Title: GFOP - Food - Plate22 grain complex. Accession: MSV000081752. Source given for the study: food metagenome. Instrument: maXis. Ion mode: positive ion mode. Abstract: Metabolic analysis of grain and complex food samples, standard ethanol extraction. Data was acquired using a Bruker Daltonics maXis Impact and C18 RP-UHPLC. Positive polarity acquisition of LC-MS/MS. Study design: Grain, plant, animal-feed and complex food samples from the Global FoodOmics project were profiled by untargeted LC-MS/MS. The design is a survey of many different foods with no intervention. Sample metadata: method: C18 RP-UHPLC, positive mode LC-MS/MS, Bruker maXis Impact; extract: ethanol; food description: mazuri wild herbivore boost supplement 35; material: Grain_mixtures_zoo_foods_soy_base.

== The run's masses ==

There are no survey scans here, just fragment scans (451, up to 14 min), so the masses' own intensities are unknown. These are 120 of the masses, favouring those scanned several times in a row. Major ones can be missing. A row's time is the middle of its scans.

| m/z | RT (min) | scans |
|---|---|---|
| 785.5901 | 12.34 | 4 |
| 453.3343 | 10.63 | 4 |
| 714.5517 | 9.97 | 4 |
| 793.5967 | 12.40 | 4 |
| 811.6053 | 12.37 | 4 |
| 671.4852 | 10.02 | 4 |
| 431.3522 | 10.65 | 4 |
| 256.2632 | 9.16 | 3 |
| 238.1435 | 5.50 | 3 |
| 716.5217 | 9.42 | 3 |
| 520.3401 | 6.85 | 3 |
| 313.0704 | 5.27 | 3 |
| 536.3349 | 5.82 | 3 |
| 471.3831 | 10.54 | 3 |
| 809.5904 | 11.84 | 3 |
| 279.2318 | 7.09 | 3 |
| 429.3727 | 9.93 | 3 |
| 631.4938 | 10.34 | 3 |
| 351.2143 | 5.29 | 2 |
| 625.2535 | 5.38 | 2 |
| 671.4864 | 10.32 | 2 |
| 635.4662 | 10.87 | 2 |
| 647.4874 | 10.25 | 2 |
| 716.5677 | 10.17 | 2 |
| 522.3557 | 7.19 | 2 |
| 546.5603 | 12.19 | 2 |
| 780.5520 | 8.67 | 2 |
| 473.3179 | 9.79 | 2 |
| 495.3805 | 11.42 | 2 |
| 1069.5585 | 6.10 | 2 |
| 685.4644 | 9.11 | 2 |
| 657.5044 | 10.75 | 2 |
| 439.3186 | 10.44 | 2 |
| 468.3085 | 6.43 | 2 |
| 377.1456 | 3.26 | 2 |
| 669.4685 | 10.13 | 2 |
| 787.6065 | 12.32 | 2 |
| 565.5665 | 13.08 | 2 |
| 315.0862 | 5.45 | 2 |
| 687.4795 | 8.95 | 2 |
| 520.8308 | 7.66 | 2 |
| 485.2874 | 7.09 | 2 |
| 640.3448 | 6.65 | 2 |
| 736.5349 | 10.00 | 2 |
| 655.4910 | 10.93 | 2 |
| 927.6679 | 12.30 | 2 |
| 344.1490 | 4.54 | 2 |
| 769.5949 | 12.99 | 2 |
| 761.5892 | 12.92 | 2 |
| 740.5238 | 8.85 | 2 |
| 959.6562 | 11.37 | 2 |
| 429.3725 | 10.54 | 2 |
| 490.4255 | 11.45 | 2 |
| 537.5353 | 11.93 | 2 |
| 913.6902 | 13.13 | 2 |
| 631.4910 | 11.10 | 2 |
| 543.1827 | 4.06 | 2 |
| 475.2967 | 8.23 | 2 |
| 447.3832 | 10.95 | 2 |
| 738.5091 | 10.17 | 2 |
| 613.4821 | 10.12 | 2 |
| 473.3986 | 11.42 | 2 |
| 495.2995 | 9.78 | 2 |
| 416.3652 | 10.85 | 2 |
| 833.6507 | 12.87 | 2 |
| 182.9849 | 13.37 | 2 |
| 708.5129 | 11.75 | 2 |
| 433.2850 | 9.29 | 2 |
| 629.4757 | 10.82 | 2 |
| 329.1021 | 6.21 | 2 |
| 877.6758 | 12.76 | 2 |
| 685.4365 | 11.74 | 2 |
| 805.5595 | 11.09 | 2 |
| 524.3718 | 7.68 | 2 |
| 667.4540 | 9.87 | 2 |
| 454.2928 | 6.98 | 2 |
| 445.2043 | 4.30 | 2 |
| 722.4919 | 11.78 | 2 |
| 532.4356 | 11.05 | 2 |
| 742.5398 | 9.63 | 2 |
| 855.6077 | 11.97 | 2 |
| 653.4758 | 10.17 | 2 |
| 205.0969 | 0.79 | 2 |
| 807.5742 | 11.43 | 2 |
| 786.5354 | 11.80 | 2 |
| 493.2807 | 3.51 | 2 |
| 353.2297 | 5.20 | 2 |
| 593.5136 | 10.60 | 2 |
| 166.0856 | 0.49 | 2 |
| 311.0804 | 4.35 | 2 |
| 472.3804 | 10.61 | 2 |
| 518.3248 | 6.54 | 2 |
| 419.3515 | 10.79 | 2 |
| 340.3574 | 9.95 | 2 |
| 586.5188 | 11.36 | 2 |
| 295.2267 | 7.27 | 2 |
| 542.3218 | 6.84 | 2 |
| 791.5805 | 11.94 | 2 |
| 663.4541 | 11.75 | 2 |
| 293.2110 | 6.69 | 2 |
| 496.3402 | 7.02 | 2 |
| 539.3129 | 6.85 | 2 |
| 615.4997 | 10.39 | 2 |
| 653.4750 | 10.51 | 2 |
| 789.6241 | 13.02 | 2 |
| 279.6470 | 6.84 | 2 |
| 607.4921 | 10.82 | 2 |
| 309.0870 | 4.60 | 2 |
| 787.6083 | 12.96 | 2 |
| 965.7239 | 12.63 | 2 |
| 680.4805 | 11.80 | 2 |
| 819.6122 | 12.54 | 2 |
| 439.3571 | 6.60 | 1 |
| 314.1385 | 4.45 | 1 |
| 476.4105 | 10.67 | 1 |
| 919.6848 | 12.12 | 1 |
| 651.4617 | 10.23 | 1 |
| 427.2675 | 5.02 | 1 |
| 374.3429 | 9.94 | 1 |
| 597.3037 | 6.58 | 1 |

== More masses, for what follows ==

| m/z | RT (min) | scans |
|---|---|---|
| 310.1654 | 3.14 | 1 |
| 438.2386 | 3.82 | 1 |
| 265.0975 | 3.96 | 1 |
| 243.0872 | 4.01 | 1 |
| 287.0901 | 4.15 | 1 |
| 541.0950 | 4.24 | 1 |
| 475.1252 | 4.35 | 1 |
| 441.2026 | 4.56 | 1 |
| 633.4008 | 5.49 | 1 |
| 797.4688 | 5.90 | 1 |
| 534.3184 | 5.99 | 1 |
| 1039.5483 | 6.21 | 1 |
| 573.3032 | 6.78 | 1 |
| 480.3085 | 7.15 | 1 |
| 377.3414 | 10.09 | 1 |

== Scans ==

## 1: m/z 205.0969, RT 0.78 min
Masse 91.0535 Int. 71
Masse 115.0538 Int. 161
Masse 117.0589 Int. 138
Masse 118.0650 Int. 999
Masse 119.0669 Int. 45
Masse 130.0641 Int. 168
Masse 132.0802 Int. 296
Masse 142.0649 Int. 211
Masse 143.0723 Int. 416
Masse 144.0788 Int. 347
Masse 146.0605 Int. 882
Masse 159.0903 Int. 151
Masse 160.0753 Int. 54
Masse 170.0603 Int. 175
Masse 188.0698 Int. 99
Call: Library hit: Tryptophan; C11H12N2O2; [M+H]+; NC(Cc1c[nH]c2ccccc12)C(=O)O.
Peak formulas, by exact mass:
m/z 91.0535 C7H7+
m/z 115.0538 C9H7+
m/z 118.0650 C8H8N+
m/z 130.0641 C9H8N+ indolylmethyl (quinolinium)
m/z 132.0802 C9H10N+
m/z 142.0649 C10H8N+
m/z 143.0723 C10H9N+•
m/z 146.0605 C9H8NO+
m/z 170.0603 C11H8NO+
m/z 188.0698 C11H10NO2+

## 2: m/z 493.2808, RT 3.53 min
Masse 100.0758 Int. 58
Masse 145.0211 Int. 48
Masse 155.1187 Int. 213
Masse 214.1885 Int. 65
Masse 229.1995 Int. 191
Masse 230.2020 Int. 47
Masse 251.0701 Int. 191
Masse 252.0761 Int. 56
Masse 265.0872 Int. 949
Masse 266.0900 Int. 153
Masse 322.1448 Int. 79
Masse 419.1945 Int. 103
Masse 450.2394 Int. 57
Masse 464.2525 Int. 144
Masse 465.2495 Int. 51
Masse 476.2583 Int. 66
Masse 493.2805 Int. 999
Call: Tentatively O=C1C2c3cc(ccc3OC2c2ccc(O)cc2)C2CC(O)=NCCCN1CCCCNCCCN2 or a related isomer (C28H36N4O4, [M+H]+). (p = 0.51).
Structure candidates for C28H36N4O4 [M+H]+, most likely first:
35% O=C1C2c3cc(ccc3OC2c2ccc(O)cc2)C2CC(O)=NCCCN1CCCCNCCCN2
12% O=C1CC2NCCCNCCCCN(CCCN1)C(=O)C=Cc1ccc(O)c(c1)Oc1ccc2cc1
11% O=C1CC2NCCCNCCCCN(CCCN1)C(=O)C1c3c(cccc32)OC1c1ccc(O)cc1
6% O=C1CC2NCCCCNCCCN(CCCN1)C(=O)C1c3cc2ccc3OC1c1ccc(O)cc1
36% none of these
Peak formulas, by exact mass:
m/z 100.0758 C5H10NO+
m/z 251.0701 C16H11O3+
m/z 265.0872 C20H11N+•
m/z 322.1448 C20H20NO3+
m/z 419.1945 C25H27N2O4+
m/z 450.2394 C26H32N3O4+
m/z 464.2525 C27H34N3O4+
m/z 465.2495 C26H33N4O4+
m/z 493.2805 precursor

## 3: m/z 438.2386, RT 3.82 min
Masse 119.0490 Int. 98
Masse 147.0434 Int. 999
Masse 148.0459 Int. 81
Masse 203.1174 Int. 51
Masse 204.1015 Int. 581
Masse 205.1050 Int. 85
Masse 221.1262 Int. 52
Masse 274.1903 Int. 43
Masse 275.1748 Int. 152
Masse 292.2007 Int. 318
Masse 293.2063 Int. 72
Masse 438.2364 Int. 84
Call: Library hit: Dicoumaroyl Spermidine; C25H31N3O4; [M+H]+; O=C(C=Cc1ccc(O)cc1)NCCCCNCCCNC(=O)C=Cc1ccc(O)cc1.
Peak formulas, by exact mass:
m/z 119.0490 C8H7O+
m/z 147.0434 C9H7O2+ coumaroyl acylium
m/z 203.1174 C12H15N2O+
m/z 204.1015 C12H14NO2+
m/z 274.1903 C16H24N3O+
m/z 275.1748 C16H23N2O2+
m/z 292.2007 C16H26N3O2+
m/z 438.2364 precursor

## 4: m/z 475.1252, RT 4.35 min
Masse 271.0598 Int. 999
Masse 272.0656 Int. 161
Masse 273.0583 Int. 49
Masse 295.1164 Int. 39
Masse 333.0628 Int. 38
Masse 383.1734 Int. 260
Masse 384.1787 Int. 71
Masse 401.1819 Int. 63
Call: Tentatively Apigenin 7-O-(6''-O-acetylglucoside), CC(=O)OCC1OC(Oc2cc(O)c3c(=O)cc(-c4ccc(O)cc4)oc3c2)C(O)C(O)C1O or a related isomer (C23H22O11, [M+H]+). (p = 0.59).
Peak formulas, by exact mass:
m/z 271.0598 C15H11O5+

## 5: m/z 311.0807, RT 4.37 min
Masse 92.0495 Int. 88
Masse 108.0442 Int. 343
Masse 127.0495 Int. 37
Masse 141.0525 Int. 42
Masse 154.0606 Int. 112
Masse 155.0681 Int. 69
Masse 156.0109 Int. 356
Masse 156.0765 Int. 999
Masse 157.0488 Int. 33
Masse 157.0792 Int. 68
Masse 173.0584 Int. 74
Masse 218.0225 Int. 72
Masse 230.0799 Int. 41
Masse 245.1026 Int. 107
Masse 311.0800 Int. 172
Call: [M+H]+ of C12H14N4O4S, probably Sulfadimethoxine, COc1cc(NS(=O)(=O)c2ccc(N)cc2)nc(OC)n1. (p = 0.79). Likely class: Benzene and substituted derivatives.
Structure candidates for C12H14N4O4S [M+H]+, most likely first:
79% Sulfadimethoxine, COc1cc(NS(=O)(=O)c2ccc(N)cc2)nc(OC)n1
9% sulphamoprine, COc1cc(OC)nc(NS(=O)(=O)c2ccc(N)cc2)n1
5% Sulfadoxine, COc1ncnc(NS(=O)(=O)c2ccc(N)cc2)c1OC
7% none of these
Peak formulas, by exact mass:
m/z 92.0495 C6H6N+
m/z 108.0442 C6H6NO+
m/z 154.0606 C6H8N3O2+
m/z 156.0109 C6H6NO2S+
m/z 156.0765 C6H10N3O2+
m/z 218.0225 C6H8N3O4S+
m/z 245.1026 C12H13N4O2+
m/z 311.0800 precursor

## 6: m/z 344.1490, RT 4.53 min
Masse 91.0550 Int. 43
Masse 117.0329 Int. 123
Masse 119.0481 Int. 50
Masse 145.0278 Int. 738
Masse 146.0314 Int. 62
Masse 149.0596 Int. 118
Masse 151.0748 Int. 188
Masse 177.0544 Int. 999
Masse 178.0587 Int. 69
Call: [M+H]+, C19H21NO5, N(CCc1ccc(O)c(OC)c1)=C(O)C=Cc1ccc(O)c(OC)c1, n-feruloyl-3-methoxytyramine [level 2].
Peak formulas, by exact mass:
m/z 117.0329 C8H5O+
m/z 119.0481 C8H7O+
m/z 145.0278 C9H5O2+
m/z 149.0596 C9H9O2+
m/z 151.0748 C9H11O2+
m/z 177.0544 C10H9O3+

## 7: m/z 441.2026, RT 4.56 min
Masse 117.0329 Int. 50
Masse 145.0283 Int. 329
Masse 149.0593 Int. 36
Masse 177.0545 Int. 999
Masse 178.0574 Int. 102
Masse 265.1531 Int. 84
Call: Tentative: Diferuloyl putrescine (C24H28N2O6, [M+H]+), c1(C=CC(=O)NCCCCNC(=O)C=Cc2ccc(O)c(OC)c2)ccc(O)c(OC)c1, or a close isomer.
Peak formulas, by exact mass:
m/z 117.0329 C8H5O+
m/z 145.0283 C9H5O2+
m/z 149.0593 C9H9O2+
m/z 177.0545 C10H9O3+
m/z 265.1531 C14H21N2O3+

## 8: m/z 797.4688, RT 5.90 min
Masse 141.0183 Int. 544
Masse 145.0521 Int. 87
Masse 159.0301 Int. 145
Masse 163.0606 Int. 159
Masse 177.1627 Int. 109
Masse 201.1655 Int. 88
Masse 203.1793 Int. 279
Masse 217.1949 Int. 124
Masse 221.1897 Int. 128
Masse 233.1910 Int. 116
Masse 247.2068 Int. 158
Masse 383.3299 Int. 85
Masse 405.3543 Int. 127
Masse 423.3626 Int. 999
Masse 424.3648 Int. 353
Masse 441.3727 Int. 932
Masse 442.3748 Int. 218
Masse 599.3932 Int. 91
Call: Tentatively Soyasaponin III, CC1(C)CC(O)C2(C)CCC3(C)C(=CCC4C5(C)CCC(OC6OC(C(=O)O)C(O)C(O)C6OC6OC(CO)C(O)C(O)C6O)C(C)(CO)C5CCC43C)C2C1 or a related isomer (C42H68O14, [M+H]+). (p = 0.69). Likely class: Prenol lipids.
Peak formulas, by exact mass:
m/z 141.0183 C6H5O4+
m/z 163.0606 C6H11O5+
m/z 177.1627 C13H21+
m/z 203.1793 C15H23+
m/z 217.1949 C16H25+
m/z 221.1897 C15H25O+
m/z 383.3299 C27H43O+
m/z 423.3626 C30H47O+
m/z 441.3727 C30H49O2+
m/z 599.3932 C36H55O7+

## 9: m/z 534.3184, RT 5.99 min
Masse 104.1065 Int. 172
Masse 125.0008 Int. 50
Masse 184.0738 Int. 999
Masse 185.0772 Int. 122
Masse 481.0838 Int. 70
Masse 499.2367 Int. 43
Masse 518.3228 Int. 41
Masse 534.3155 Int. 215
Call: Tentatively the lipid PC 18:2 (C26H48NO8P, [M+H]+). (p = 0.62).
Peak formulas, by exact mass:
m/z 104.1065 C5H14NO+
m/z 184.0738 C5H15NO4P+
m/z 534.3155 precursor

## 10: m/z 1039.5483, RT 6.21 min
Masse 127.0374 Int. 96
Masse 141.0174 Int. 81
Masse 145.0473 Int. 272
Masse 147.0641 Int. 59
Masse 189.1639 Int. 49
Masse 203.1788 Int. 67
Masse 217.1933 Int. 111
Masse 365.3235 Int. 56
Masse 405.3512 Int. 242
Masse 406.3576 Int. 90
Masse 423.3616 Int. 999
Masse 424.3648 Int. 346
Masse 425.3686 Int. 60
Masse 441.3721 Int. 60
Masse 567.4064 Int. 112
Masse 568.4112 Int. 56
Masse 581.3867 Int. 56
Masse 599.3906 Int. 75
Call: [M+H]+ of C53H82O20; probably 3-Rha(1-2)Ara(1-2)GluA-22-DDMP Soyasaponenol B (NMR), CC1=C(O)C(=O)CC(OC2CC(C)(C)CC3C4=CCC5C6(C)CCC(OC7OC(C(=O)O)C(O)C(O)C7OC7OCC(O)C(O)C7OC7OC(C)C(O)C(O)C7O)C(C)(CO)C6CCC5(C)C4(C)CCC23C)O1 or a near isomer. (p = 0.80). Likely class: Organooxygen compounds.
Peak formulas, by exact mass:
m/z 141.0174 C6H5O4+
m/z 147.0641 C6H11O4+
m/z 189.1639 C14H21+
m/z 203.1788 C15H23+
m/z 405.3512 C30H45+
m/z 423.3616 C30H47O+
m/z 441.3721 C30H49O2+
m/z 581.3867 C29H57O11+
m/z 599.3906 C36H55O7+

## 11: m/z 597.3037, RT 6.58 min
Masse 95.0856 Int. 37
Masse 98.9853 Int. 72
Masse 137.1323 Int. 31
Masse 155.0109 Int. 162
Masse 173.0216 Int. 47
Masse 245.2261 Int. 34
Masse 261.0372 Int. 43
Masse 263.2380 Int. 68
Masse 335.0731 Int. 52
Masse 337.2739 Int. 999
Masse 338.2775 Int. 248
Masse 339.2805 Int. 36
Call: Tentatively the lipid LPI 18:2 (C27H49O12P, [M+H]+). (p = 0.67).
Peak formulas, by exact mass:
m/z 155.0109 C3H8O5P+
m/z 261.0372 C6H14O9P+
m/z 335.0731 C9H20O11P+
m/z 337.2739 C21H37O3+

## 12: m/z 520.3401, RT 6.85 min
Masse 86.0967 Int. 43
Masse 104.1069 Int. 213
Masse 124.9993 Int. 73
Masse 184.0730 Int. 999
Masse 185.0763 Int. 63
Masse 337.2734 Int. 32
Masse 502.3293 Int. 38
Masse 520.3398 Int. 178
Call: LPC 18:2, C26H50NO7P, [M+H]+; lysophosphatidylcholine by its class-specific fragments.
Peak formulas, by exact mass:
m/z 86.0967 C5H12N+
m/z 104.1069 C5H14NO+
m/z 124.9993 C2H6O4P+
m/z 184.0730 C5H15NO4P+
m/z 520.3398 precursor

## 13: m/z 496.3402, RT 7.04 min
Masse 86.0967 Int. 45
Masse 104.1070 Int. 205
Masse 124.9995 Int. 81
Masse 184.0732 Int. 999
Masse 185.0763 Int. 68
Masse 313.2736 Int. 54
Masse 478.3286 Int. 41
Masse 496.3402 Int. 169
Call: Fragments are those of a lysophosphatidylcholine. Mass fits LPC 16:0, C24H50NO7P, as [M+H]+.
Peak formulas, by exact mass:
m/z 86.0967 C5H12N+
m/z 104.1070 C5H14NO+
m/z 124.9995 C2H6O4P+
m/z 184.0732 C5H15NO4P+
m/z 313.2736 C19H37O3+
m/z 478.3286 C24H49NO6P+
m/z 496.3402 precursor

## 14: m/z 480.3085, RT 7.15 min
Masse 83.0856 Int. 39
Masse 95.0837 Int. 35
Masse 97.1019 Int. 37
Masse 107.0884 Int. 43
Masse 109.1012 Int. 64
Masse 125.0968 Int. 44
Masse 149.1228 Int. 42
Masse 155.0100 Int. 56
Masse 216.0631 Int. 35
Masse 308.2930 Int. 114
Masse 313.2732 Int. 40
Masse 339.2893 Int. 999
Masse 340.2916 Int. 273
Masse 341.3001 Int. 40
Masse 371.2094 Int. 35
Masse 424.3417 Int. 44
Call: lysophosphatidylethanolamine; LPE 18:1; C23H46NO7P; [M+H]+.
Peak formulas, by exact mass:
m/z 109.1012 C8H13+
m/z 125.0968 C8H13O+
m/z 155.0100 C3H8O5P+
m/z 308.2930 C20H38NO+
m/z 313.2732 C19H37O3+
m/z 339.2893 C21H39O3+

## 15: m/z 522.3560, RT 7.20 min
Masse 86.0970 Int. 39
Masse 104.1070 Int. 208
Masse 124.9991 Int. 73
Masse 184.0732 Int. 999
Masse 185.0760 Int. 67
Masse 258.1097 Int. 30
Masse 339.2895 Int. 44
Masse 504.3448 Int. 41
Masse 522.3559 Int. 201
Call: LPC 18:1, C26H52NO7P, [M+H]+; lysophosphatidylcholine by its class-specific fragments.
Peak formulas, by exact mass:
m/z 104.1070 C5H14NO+
m/z 124.9991 C2H6O4P+
m/z 184.0732 C5H15NO4P+
m/z 339.2895 C21H39O3+
m/z 504.3448 C26H51NO6P+
m/z 522.3559 precursor

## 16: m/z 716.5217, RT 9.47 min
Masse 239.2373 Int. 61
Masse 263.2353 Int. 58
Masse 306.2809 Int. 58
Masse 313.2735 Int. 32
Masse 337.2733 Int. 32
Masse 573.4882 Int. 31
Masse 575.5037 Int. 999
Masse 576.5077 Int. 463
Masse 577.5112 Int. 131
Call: [M+H]+ of PE 34:2, C39H74NO8P (rule-based lipid annotation). Only the total of carbons and double bonds is known.
Peak formulas, by exact mass:
m/z 239.2373 C16H31O+
m/z 263.2353 C18H31O+
m/z 575.5037 C37H67O4+

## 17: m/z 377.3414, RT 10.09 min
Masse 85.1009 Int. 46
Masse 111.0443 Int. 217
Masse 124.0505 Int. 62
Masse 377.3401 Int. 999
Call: [M+H]+ of C25H44O2; probably 5-Nonadecylresorcinol, CCCCCCCCCCCCCCCCCCCc1cc(O)cc(O)c1 or a near isomer. (p = 0.75). Likely class: Phenols.
Peak formulas, by exact mass:
m/z 85.1009 C6H13+
m/z 111.0443 C6H7O2+
m/z 377.3401 precursor

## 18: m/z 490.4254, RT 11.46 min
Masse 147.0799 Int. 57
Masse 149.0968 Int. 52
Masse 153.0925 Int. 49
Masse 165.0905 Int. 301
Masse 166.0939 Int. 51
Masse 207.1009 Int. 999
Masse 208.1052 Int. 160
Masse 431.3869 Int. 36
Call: Level 2: alpha-TOCHOPHERYL ACETATE | C31H52O3 | [M+NH4]+ | CC(=O)Oc1c(C)c(C)c2c(c1C)CCC(C)(CCCC(C)CCCC(C)CCCC(C)C)O2 Branching and double-bond position are not determined by this spectrum.
Peak formulas, by exact mass:
m/z 147.0799 C10H11O+
m/z 149.0968 C10H13O+
m/z 165.0905 C10H13O2+
m/z 207.1009 C12H15O3+
m/z 431.3869 C29H51O2+

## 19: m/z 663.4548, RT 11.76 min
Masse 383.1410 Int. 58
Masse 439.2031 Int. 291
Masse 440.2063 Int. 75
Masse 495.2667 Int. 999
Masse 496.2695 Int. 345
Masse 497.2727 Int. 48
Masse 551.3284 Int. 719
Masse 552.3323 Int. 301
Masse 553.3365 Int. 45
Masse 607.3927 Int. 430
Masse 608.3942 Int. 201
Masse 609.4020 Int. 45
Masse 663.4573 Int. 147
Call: Neutral formula C42H63O4P ([M+H]+); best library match Tris(2,4-di-tert-butylphenyl)phosphate, SMILES CC(C)(C)c1ccc(OP(=O)(Oc2ccc(C(C)(C)C)cc2C(C)(C)C)Oc2ccc(C(C)(C)C)cc2C(C)(C)C)c(C(C)(C)C)c1.
Peak formulas, by exact mass:
m/z 383.1410 C22H24O4P+
m/z 439.2031 C26H32O4P+
m/z 495.2667 C30H40O4P+
m/z 551.3284 C34H48O4P+
m/z 607.3927 C38H56O4P+
m/z 663.4573 precursor

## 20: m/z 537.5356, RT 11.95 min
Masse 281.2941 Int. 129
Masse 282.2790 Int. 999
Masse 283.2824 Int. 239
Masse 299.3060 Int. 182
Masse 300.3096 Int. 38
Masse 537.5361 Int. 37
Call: Tentatively N-[2-(hexadecanoylamino)ethyl]hexadecanamide, CCCCCCCCCCCCCCCC(=O)NCCNC(=O)CCCCCCCCCCCCCCC or a related isomer (C34H68N2O2, [M+H]+). (p = 0.68). Likely class: Fatty Acyls.
Peak formulas, by exact mass:
m/z 281.2941 C18H37N2+
m/z 282.2790 C18H36NO+
m/z 299.3060 C18H39N2O+
m/z 537.5361 precursor

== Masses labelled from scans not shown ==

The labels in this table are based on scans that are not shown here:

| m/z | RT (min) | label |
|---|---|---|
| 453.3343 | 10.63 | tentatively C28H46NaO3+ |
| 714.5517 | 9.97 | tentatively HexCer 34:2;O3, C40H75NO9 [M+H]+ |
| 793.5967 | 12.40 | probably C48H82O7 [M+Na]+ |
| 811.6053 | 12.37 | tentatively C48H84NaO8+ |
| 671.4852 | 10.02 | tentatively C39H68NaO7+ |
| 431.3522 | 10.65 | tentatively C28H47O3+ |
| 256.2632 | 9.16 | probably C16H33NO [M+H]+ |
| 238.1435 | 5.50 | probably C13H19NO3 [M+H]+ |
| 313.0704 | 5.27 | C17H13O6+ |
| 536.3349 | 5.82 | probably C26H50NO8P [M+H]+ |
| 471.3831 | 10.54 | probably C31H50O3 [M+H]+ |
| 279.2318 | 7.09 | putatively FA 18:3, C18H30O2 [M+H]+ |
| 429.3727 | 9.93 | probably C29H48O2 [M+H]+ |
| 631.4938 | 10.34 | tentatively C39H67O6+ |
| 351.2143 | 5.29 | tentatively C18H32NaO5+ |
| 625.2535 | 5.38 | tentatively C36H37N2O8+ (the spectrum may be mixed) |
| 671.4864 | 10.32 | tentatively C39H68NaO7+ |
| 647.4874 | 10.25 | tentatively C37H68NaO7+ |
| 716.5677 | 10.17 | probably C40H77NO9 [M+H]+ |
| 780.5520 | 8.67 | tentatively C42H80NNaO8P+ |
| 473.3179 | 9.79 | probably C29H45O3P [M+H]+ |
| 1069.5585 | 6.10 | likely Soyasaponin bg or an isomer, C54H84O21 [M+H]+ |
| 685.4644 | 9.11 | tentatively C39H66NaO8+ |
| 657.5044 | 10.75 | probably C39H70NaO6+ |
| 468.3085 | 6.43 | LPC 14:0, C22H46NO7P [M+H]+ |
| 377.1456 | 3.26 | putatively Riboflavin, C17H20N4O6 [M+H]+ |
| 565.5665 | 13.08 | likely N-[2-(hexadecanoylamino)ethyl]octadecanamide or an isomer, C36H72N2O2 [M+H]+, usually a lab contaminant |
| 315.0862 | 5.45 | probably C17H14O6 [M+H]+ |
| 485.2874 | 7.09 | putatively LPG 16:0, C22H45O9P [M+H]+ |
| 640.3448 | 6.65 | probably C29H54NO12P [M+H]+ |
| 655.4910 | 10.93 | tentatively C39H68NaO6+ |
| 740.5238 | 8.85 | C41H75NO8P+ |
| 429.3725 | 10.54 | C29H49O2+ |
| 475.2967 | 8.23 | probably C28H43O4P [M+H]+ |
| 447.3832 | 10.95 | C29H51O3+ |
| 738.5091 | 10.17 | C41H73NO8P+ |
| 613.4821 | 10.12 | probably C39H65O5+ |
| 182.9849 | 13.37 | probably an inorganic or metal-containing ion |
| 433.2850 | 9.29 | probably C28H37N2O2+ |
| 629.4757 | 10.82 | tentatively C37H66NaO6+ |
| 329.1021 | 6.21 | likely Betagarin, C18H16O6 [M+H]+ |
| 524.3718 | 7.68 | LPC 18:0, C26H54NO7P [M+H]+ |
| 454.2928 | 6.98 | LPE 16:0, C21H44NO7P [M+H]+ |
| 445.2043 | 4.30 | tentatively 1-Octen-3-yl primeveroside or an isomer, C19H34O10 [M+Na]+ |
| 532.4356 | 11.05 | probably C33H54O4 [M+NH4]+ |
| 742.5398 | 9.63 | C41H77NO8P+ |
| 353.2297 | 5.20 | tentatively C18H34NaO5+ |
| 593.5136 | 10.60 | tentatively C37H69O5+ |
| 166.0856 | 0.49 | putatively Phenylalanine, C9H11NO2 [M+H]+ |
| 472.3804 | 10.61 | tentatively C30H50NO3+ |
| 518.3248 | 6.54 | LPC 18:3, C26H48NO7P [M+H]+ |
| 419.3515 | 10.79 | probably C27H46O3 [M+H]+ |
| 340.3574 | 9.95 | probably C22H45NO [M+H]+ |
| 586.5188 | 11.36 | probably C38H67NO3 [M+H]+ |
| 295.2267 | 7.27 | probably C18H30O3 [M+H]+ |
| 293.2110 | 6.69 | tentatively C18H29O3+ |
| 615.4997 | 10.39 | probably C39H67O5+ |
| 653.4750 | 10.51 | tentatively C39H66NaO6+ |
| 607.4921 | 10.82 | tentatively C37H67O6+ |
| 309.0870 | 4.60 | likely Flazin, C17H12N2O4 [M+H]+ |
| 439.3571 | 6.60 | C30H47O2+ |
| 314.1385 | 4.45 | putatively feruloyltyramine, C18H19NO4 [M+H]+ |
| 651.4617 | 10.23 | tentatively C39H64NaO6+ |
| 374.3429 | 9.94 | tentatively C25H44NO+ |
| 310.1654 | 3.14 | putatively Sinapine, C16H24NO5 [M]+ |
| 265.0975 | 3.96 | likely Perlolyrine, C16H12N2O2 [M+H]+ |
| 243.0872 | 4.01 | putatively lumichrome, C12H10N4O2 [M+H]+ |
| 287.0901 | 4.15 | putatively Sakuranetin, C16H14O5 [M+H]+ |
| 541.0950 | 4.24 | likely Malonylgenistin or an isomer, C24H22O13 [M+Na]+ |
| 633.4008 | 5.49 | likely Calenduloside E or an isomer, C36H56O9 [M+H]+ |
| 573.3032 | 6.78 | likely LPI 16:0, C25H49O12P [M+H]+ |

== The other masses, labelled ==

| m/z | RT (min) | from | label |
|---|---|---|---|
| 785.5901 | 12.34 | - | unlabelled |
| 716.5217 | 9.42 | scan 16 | PE 34:2, C39H74NO8P [M+H]+ |
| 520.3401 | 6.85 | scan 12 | LPC 18:2, C26H50NO7P [M+H]+ |
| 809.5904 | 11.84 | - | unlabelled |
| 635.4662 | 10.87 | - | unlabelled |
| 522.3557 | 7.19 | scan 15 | LPC 18:1, C26H52NO7P [M+H]+ |
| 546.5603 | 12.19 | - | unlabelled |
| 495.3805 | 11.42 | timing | probably [M+Na]+ of the molecule that gives 490.4255 (putatively alpha-TOCHOPHERYL ACETATE or an isomer) |
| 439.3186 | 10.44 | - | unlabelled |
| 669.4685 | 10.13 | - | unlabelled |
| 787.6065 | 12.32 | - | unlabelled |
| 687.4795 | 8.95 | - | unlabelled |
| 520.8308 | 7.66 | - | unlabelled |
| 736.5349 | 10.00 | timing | probably [M+Na]+ of the molecule that gives 714.5517 (tentatively HexCer 34:2;O3) |
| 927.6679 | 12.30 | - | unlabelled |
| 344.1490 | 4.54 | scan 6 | putatively n-feruloyl-3-methoxytyramine, C19H21NO5 [M+H]+ |
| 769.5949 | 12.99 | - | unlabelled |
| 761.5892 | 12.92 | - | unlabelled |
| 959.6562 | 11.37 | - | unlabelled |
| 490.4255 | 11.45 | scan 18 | putatively alpha-TOCHOPHERYL ACETATE or an isomer, C31H52O3 [M+NH4]+ |
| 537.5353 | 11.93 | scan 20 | tentatively N-[2-(hexadecanoylamino)ethyl]hexadecanamide or an isomer, C34H68N2O2 [M+H]+, usually a lab contaminant |
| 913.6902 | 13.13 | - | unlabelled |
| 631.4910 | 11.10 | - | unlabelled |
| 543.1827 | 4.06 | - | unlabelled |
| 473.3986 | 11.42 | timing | probably [M+H]+ of the molecule that gives 490.4255 (putatively alpha-TOCHOPHERYL ACETATE or an isomer) |
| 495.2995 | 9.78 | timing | probably [M+Na]+ of the molecule that gives 473.3179 (C29H45O3P) |
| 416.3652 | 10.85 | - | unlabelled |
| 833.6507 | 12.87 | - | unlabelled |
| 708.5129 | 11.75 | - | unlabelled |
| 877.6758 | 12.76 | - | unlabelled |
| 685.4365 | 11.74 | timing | probably [M+Na]+ of the molecule that gives 663.4541 (putatively Tris(2,4-di-tert-butylphenyl)phosphate), usually a lab contaminant |
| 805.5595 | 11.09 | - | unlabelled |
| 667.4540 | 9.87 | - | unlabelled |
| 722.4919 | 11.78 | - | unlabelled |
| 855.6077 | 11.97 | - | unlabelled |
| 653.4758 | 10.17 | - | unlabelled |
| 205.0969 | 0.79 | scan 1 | putatively Tryptophan, C11H12N2O2 [M+H]+ |
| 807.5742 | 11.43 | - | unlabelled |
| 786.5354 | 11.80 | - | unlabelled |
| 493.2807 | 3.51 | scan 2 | tentatively O=C1C2c3cc(ccc3OC2c2ccc(O)cc2)C2CC(O)=NCCCN1CCCCNCCCN2 or an isomer, C28H36N4O4 [M+H]+ |
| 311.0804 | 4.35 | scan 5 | likely Sulfadimethoxine, C12H14N4O4S [M+H]+, often an added standard |
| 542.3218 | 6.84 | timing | probably [M+Na]+ of the molecule that gives 520.3401 (LPC 18:2) |
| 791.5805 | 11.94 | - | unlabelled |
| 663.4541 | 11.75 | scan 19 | putatively Tris(2,4-di-tert-butylphenyl)phosphate, C42H63O4P [M+H]+, usually a lab contaminant |
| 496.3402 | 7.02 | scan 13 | LPC 16:0, C24H50NO7P [M+H]+ |
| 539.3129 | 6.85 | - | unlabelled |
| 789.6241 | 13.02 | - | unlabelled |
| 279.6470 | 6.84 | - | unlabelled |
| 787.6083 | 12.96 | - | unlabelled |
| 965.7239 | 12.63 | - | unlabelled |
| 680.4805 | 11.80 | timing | probably [M+NH4]+ of the molecule that gives 663.4541 (putatively Tris(2,4-di-tert-butylphenyl)phosphate), usually a lab contaminant |
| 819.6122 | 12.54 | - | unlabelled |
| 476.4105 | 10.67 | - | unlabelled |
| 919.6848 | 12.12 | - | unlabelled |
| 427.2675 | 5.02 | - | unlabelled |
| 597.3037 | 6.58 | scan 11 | tentatively LPI 18:2, C27H49O12P [M+H]+ |
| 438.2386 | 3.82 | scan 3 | putatively Dicoumaroyl Spermidine, C25H31N3O4 [M+H]+ |
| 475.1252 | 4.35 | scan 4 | tentatively Apigenin 7-O-(6''-O-acetylglucoside) or an isomer, C23H22O11 [M+H]+ |
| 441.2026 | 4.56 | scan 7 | tentatively Diferuloyl putrescine or an isomer, C24H28N2O6 [M+H]+ |
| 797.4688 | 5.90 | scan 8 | tentatively Soyasaponin III or an isomer, C42H68O14 [M+H]+ |
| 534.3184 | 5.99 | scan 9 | tentatively PC 18:2, C26H48NO8P [M+H]+ |
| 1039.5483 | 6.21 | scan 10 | likely 3-Rha(1-2)Ara(1-2)GluA-22-DDMP Soyasaponenol B (NMR) or an isomer, C53H82O20 [M+H]+ |
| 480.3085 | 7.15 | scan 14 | LPE 18:1, C23H46NO7P [M+H]+ |
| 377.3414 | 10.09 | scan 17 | likely 5-Nonadecylresorcinol or an isomer, C25H44O2 [M+H]+ |

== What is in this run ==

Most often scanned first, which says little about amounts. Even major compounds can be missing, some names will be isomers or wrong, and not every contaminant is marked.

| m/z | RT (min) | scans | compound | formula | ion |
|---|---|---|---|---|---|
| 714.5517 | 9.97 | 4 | tentatively HexCer 34:2;O3 | C40H75NO9 | [M+H]+ |
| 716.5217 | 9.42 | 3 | PE 34:2 | C39H74NO8P | [M+H]+ |
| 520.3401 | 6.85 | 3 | LPC 18:2 | C26H50NO7P | [M+H]+ |
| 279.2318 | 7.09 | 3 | putatively FA 18:3 | C18H30O2 | [M+H]+ |
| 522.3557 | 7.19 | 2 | LPC 18:1 | C26H52NO7P | [M+H]+ |
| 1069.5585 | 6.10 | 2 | likely Soyasaponin bg or an isomer | C54H84O21 | [M+H]+ |
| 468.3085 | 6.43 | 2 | LPC 14:0 | C22H46NO7P | [M+H]+ |
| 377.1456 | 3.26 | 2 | putatively Riboflavin | C17H20N4O6 | [M+H]+ |
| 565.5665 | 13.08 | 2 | likely N-[2-(hexadecanoylamino)ethyl]octadecanamide or an isomer, usually a lab contaminant | C36H72N2O2 | [M+H]+ |
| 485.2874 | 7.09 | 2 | putatively LPG 16:0 | C22H45O9P | [M+H]+ |
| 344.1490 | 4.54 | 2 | putatively n-feruloyl-3-methoxytyramine | C19H21NO5 | [M+H]+ |
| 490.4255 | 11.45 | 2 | putatively alpha-TOCHOPHERYL ACETATE or an isomer | C31H52O3 | [M+NH4]+ |
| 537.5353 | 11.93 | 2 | tentatively N-[2-(hexadecanoylamino)ethyl]hexadecanamide or an isomer, usually a lab contaminant | C34H68N2O2 | [M+H]+ |
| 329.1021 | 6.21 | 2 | likely Betagarin | C18H16O6 | [M+H]+ |
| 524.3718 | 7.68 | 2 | LPC 18:0 | C26H54NO7P | [M+H]+ |
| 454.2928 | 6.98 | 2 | LPE 16:0 | C21H44NO7P | [M+H]+ |
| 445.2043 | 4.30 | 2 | tentatively 1-Octen-3-yl primeveroside or an isomer | C19H34O10 | [M+Na]+ |
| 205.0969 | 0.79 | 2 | putatively Tryptophan | C11H12N2O2 | [M+H]+ |
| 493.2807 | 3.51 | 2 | tentatively O=C1C2c3cc(ccc3OC2c2ccc(O)cc2)C2CC(O)=NCCCN1CCCCNCCCN2 or an isomer | C28H36N4O4 | [M+H]+ |
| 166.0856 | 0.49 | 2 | putatively Phenylalanine | C9H11NO2 | [M+H]+ |
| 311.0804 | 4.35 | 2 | likely Sulfadimethoxine, often an added standard | C12H14N4O4S | [M+H]+ |
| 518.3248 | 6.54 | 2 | LPC 18:3 | C26H48NO7P | [M+H]+ |
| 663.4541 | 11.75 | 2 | putatively Tris(2,4-di-tert-butylphenyl)phosphate, usually a lab contaminant | C42H63O4P | [M+H]+ |
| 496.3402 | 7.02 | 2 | LPC 16:0 | C24H50NO7P | [M+H]+ |
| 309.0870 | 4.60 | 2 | likely Flazin | C17H12N2O4 | [M+H]+ |
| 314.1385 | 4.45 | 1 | putatively feruloyltyramine | C18H19NO4 | [M+H]+ |
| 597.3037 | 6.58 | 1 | tentatively LPI 18:2 | C27H49O12P | [M+H]+ |
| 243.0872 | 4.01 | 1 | putatively lumichrome | C12H10N4O2 | [M+H]+ |
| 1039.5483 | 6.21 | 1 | likely 3-Rha(1-2)Ara(1-2)GluA-22-DDMP Soyasaponenol B (NMR) or an isomer | C53H82O20 | [M+H]+ |
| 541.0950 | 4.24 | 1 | likely Malonylgenistin or an isomer | C24H22O13 | [M+Na]+ |
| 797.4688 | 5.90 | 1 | tentatively Soyasaponin III or an isomer | C42H68O14 | [M+H]+ |
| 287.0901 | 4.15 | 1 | putatively Sakuranetin | C16H14O5 | [M+H]+ |
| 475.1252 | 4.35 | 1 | tentatively Apigenin 7-O-(6''-O-acetylglucoside) or an isomer | C23H22O11 | [M+H]+ |
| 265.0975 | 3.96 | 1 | likely Perlolyrine | C16H12N2O2 | [M+H]+ |
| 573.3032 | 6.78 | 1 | likely LPI 16:0 | C25H49O12P | [M+H]+ |
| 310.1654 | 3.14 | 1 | putatively Sinapine | C16H24NO5 | [M]+ |
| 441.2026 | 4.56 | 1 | tentatively Diferuloyl putrescine or an isomer | C24H28N2O6 | [M+H]+ |
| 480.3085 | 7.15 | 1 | LPE 18:1 | C23H46NO7P | [M+H]+ |
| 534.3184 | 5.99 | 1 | tentatively PC 18:2 | C26H48NO8P | [M+H]+ |
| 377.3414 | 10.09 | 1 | likely 5-Nonadecylresorcinol or an isomer | C25H44O2 | [M+H]+ |
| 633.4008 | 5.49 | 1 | likely Calenduloside E or an isomer | C36H56O9 | [M+H]+ |
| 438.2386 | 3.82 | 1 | putatively Dicoumaroyl Spermidine | C25H31N3O4 | [M+H]+ |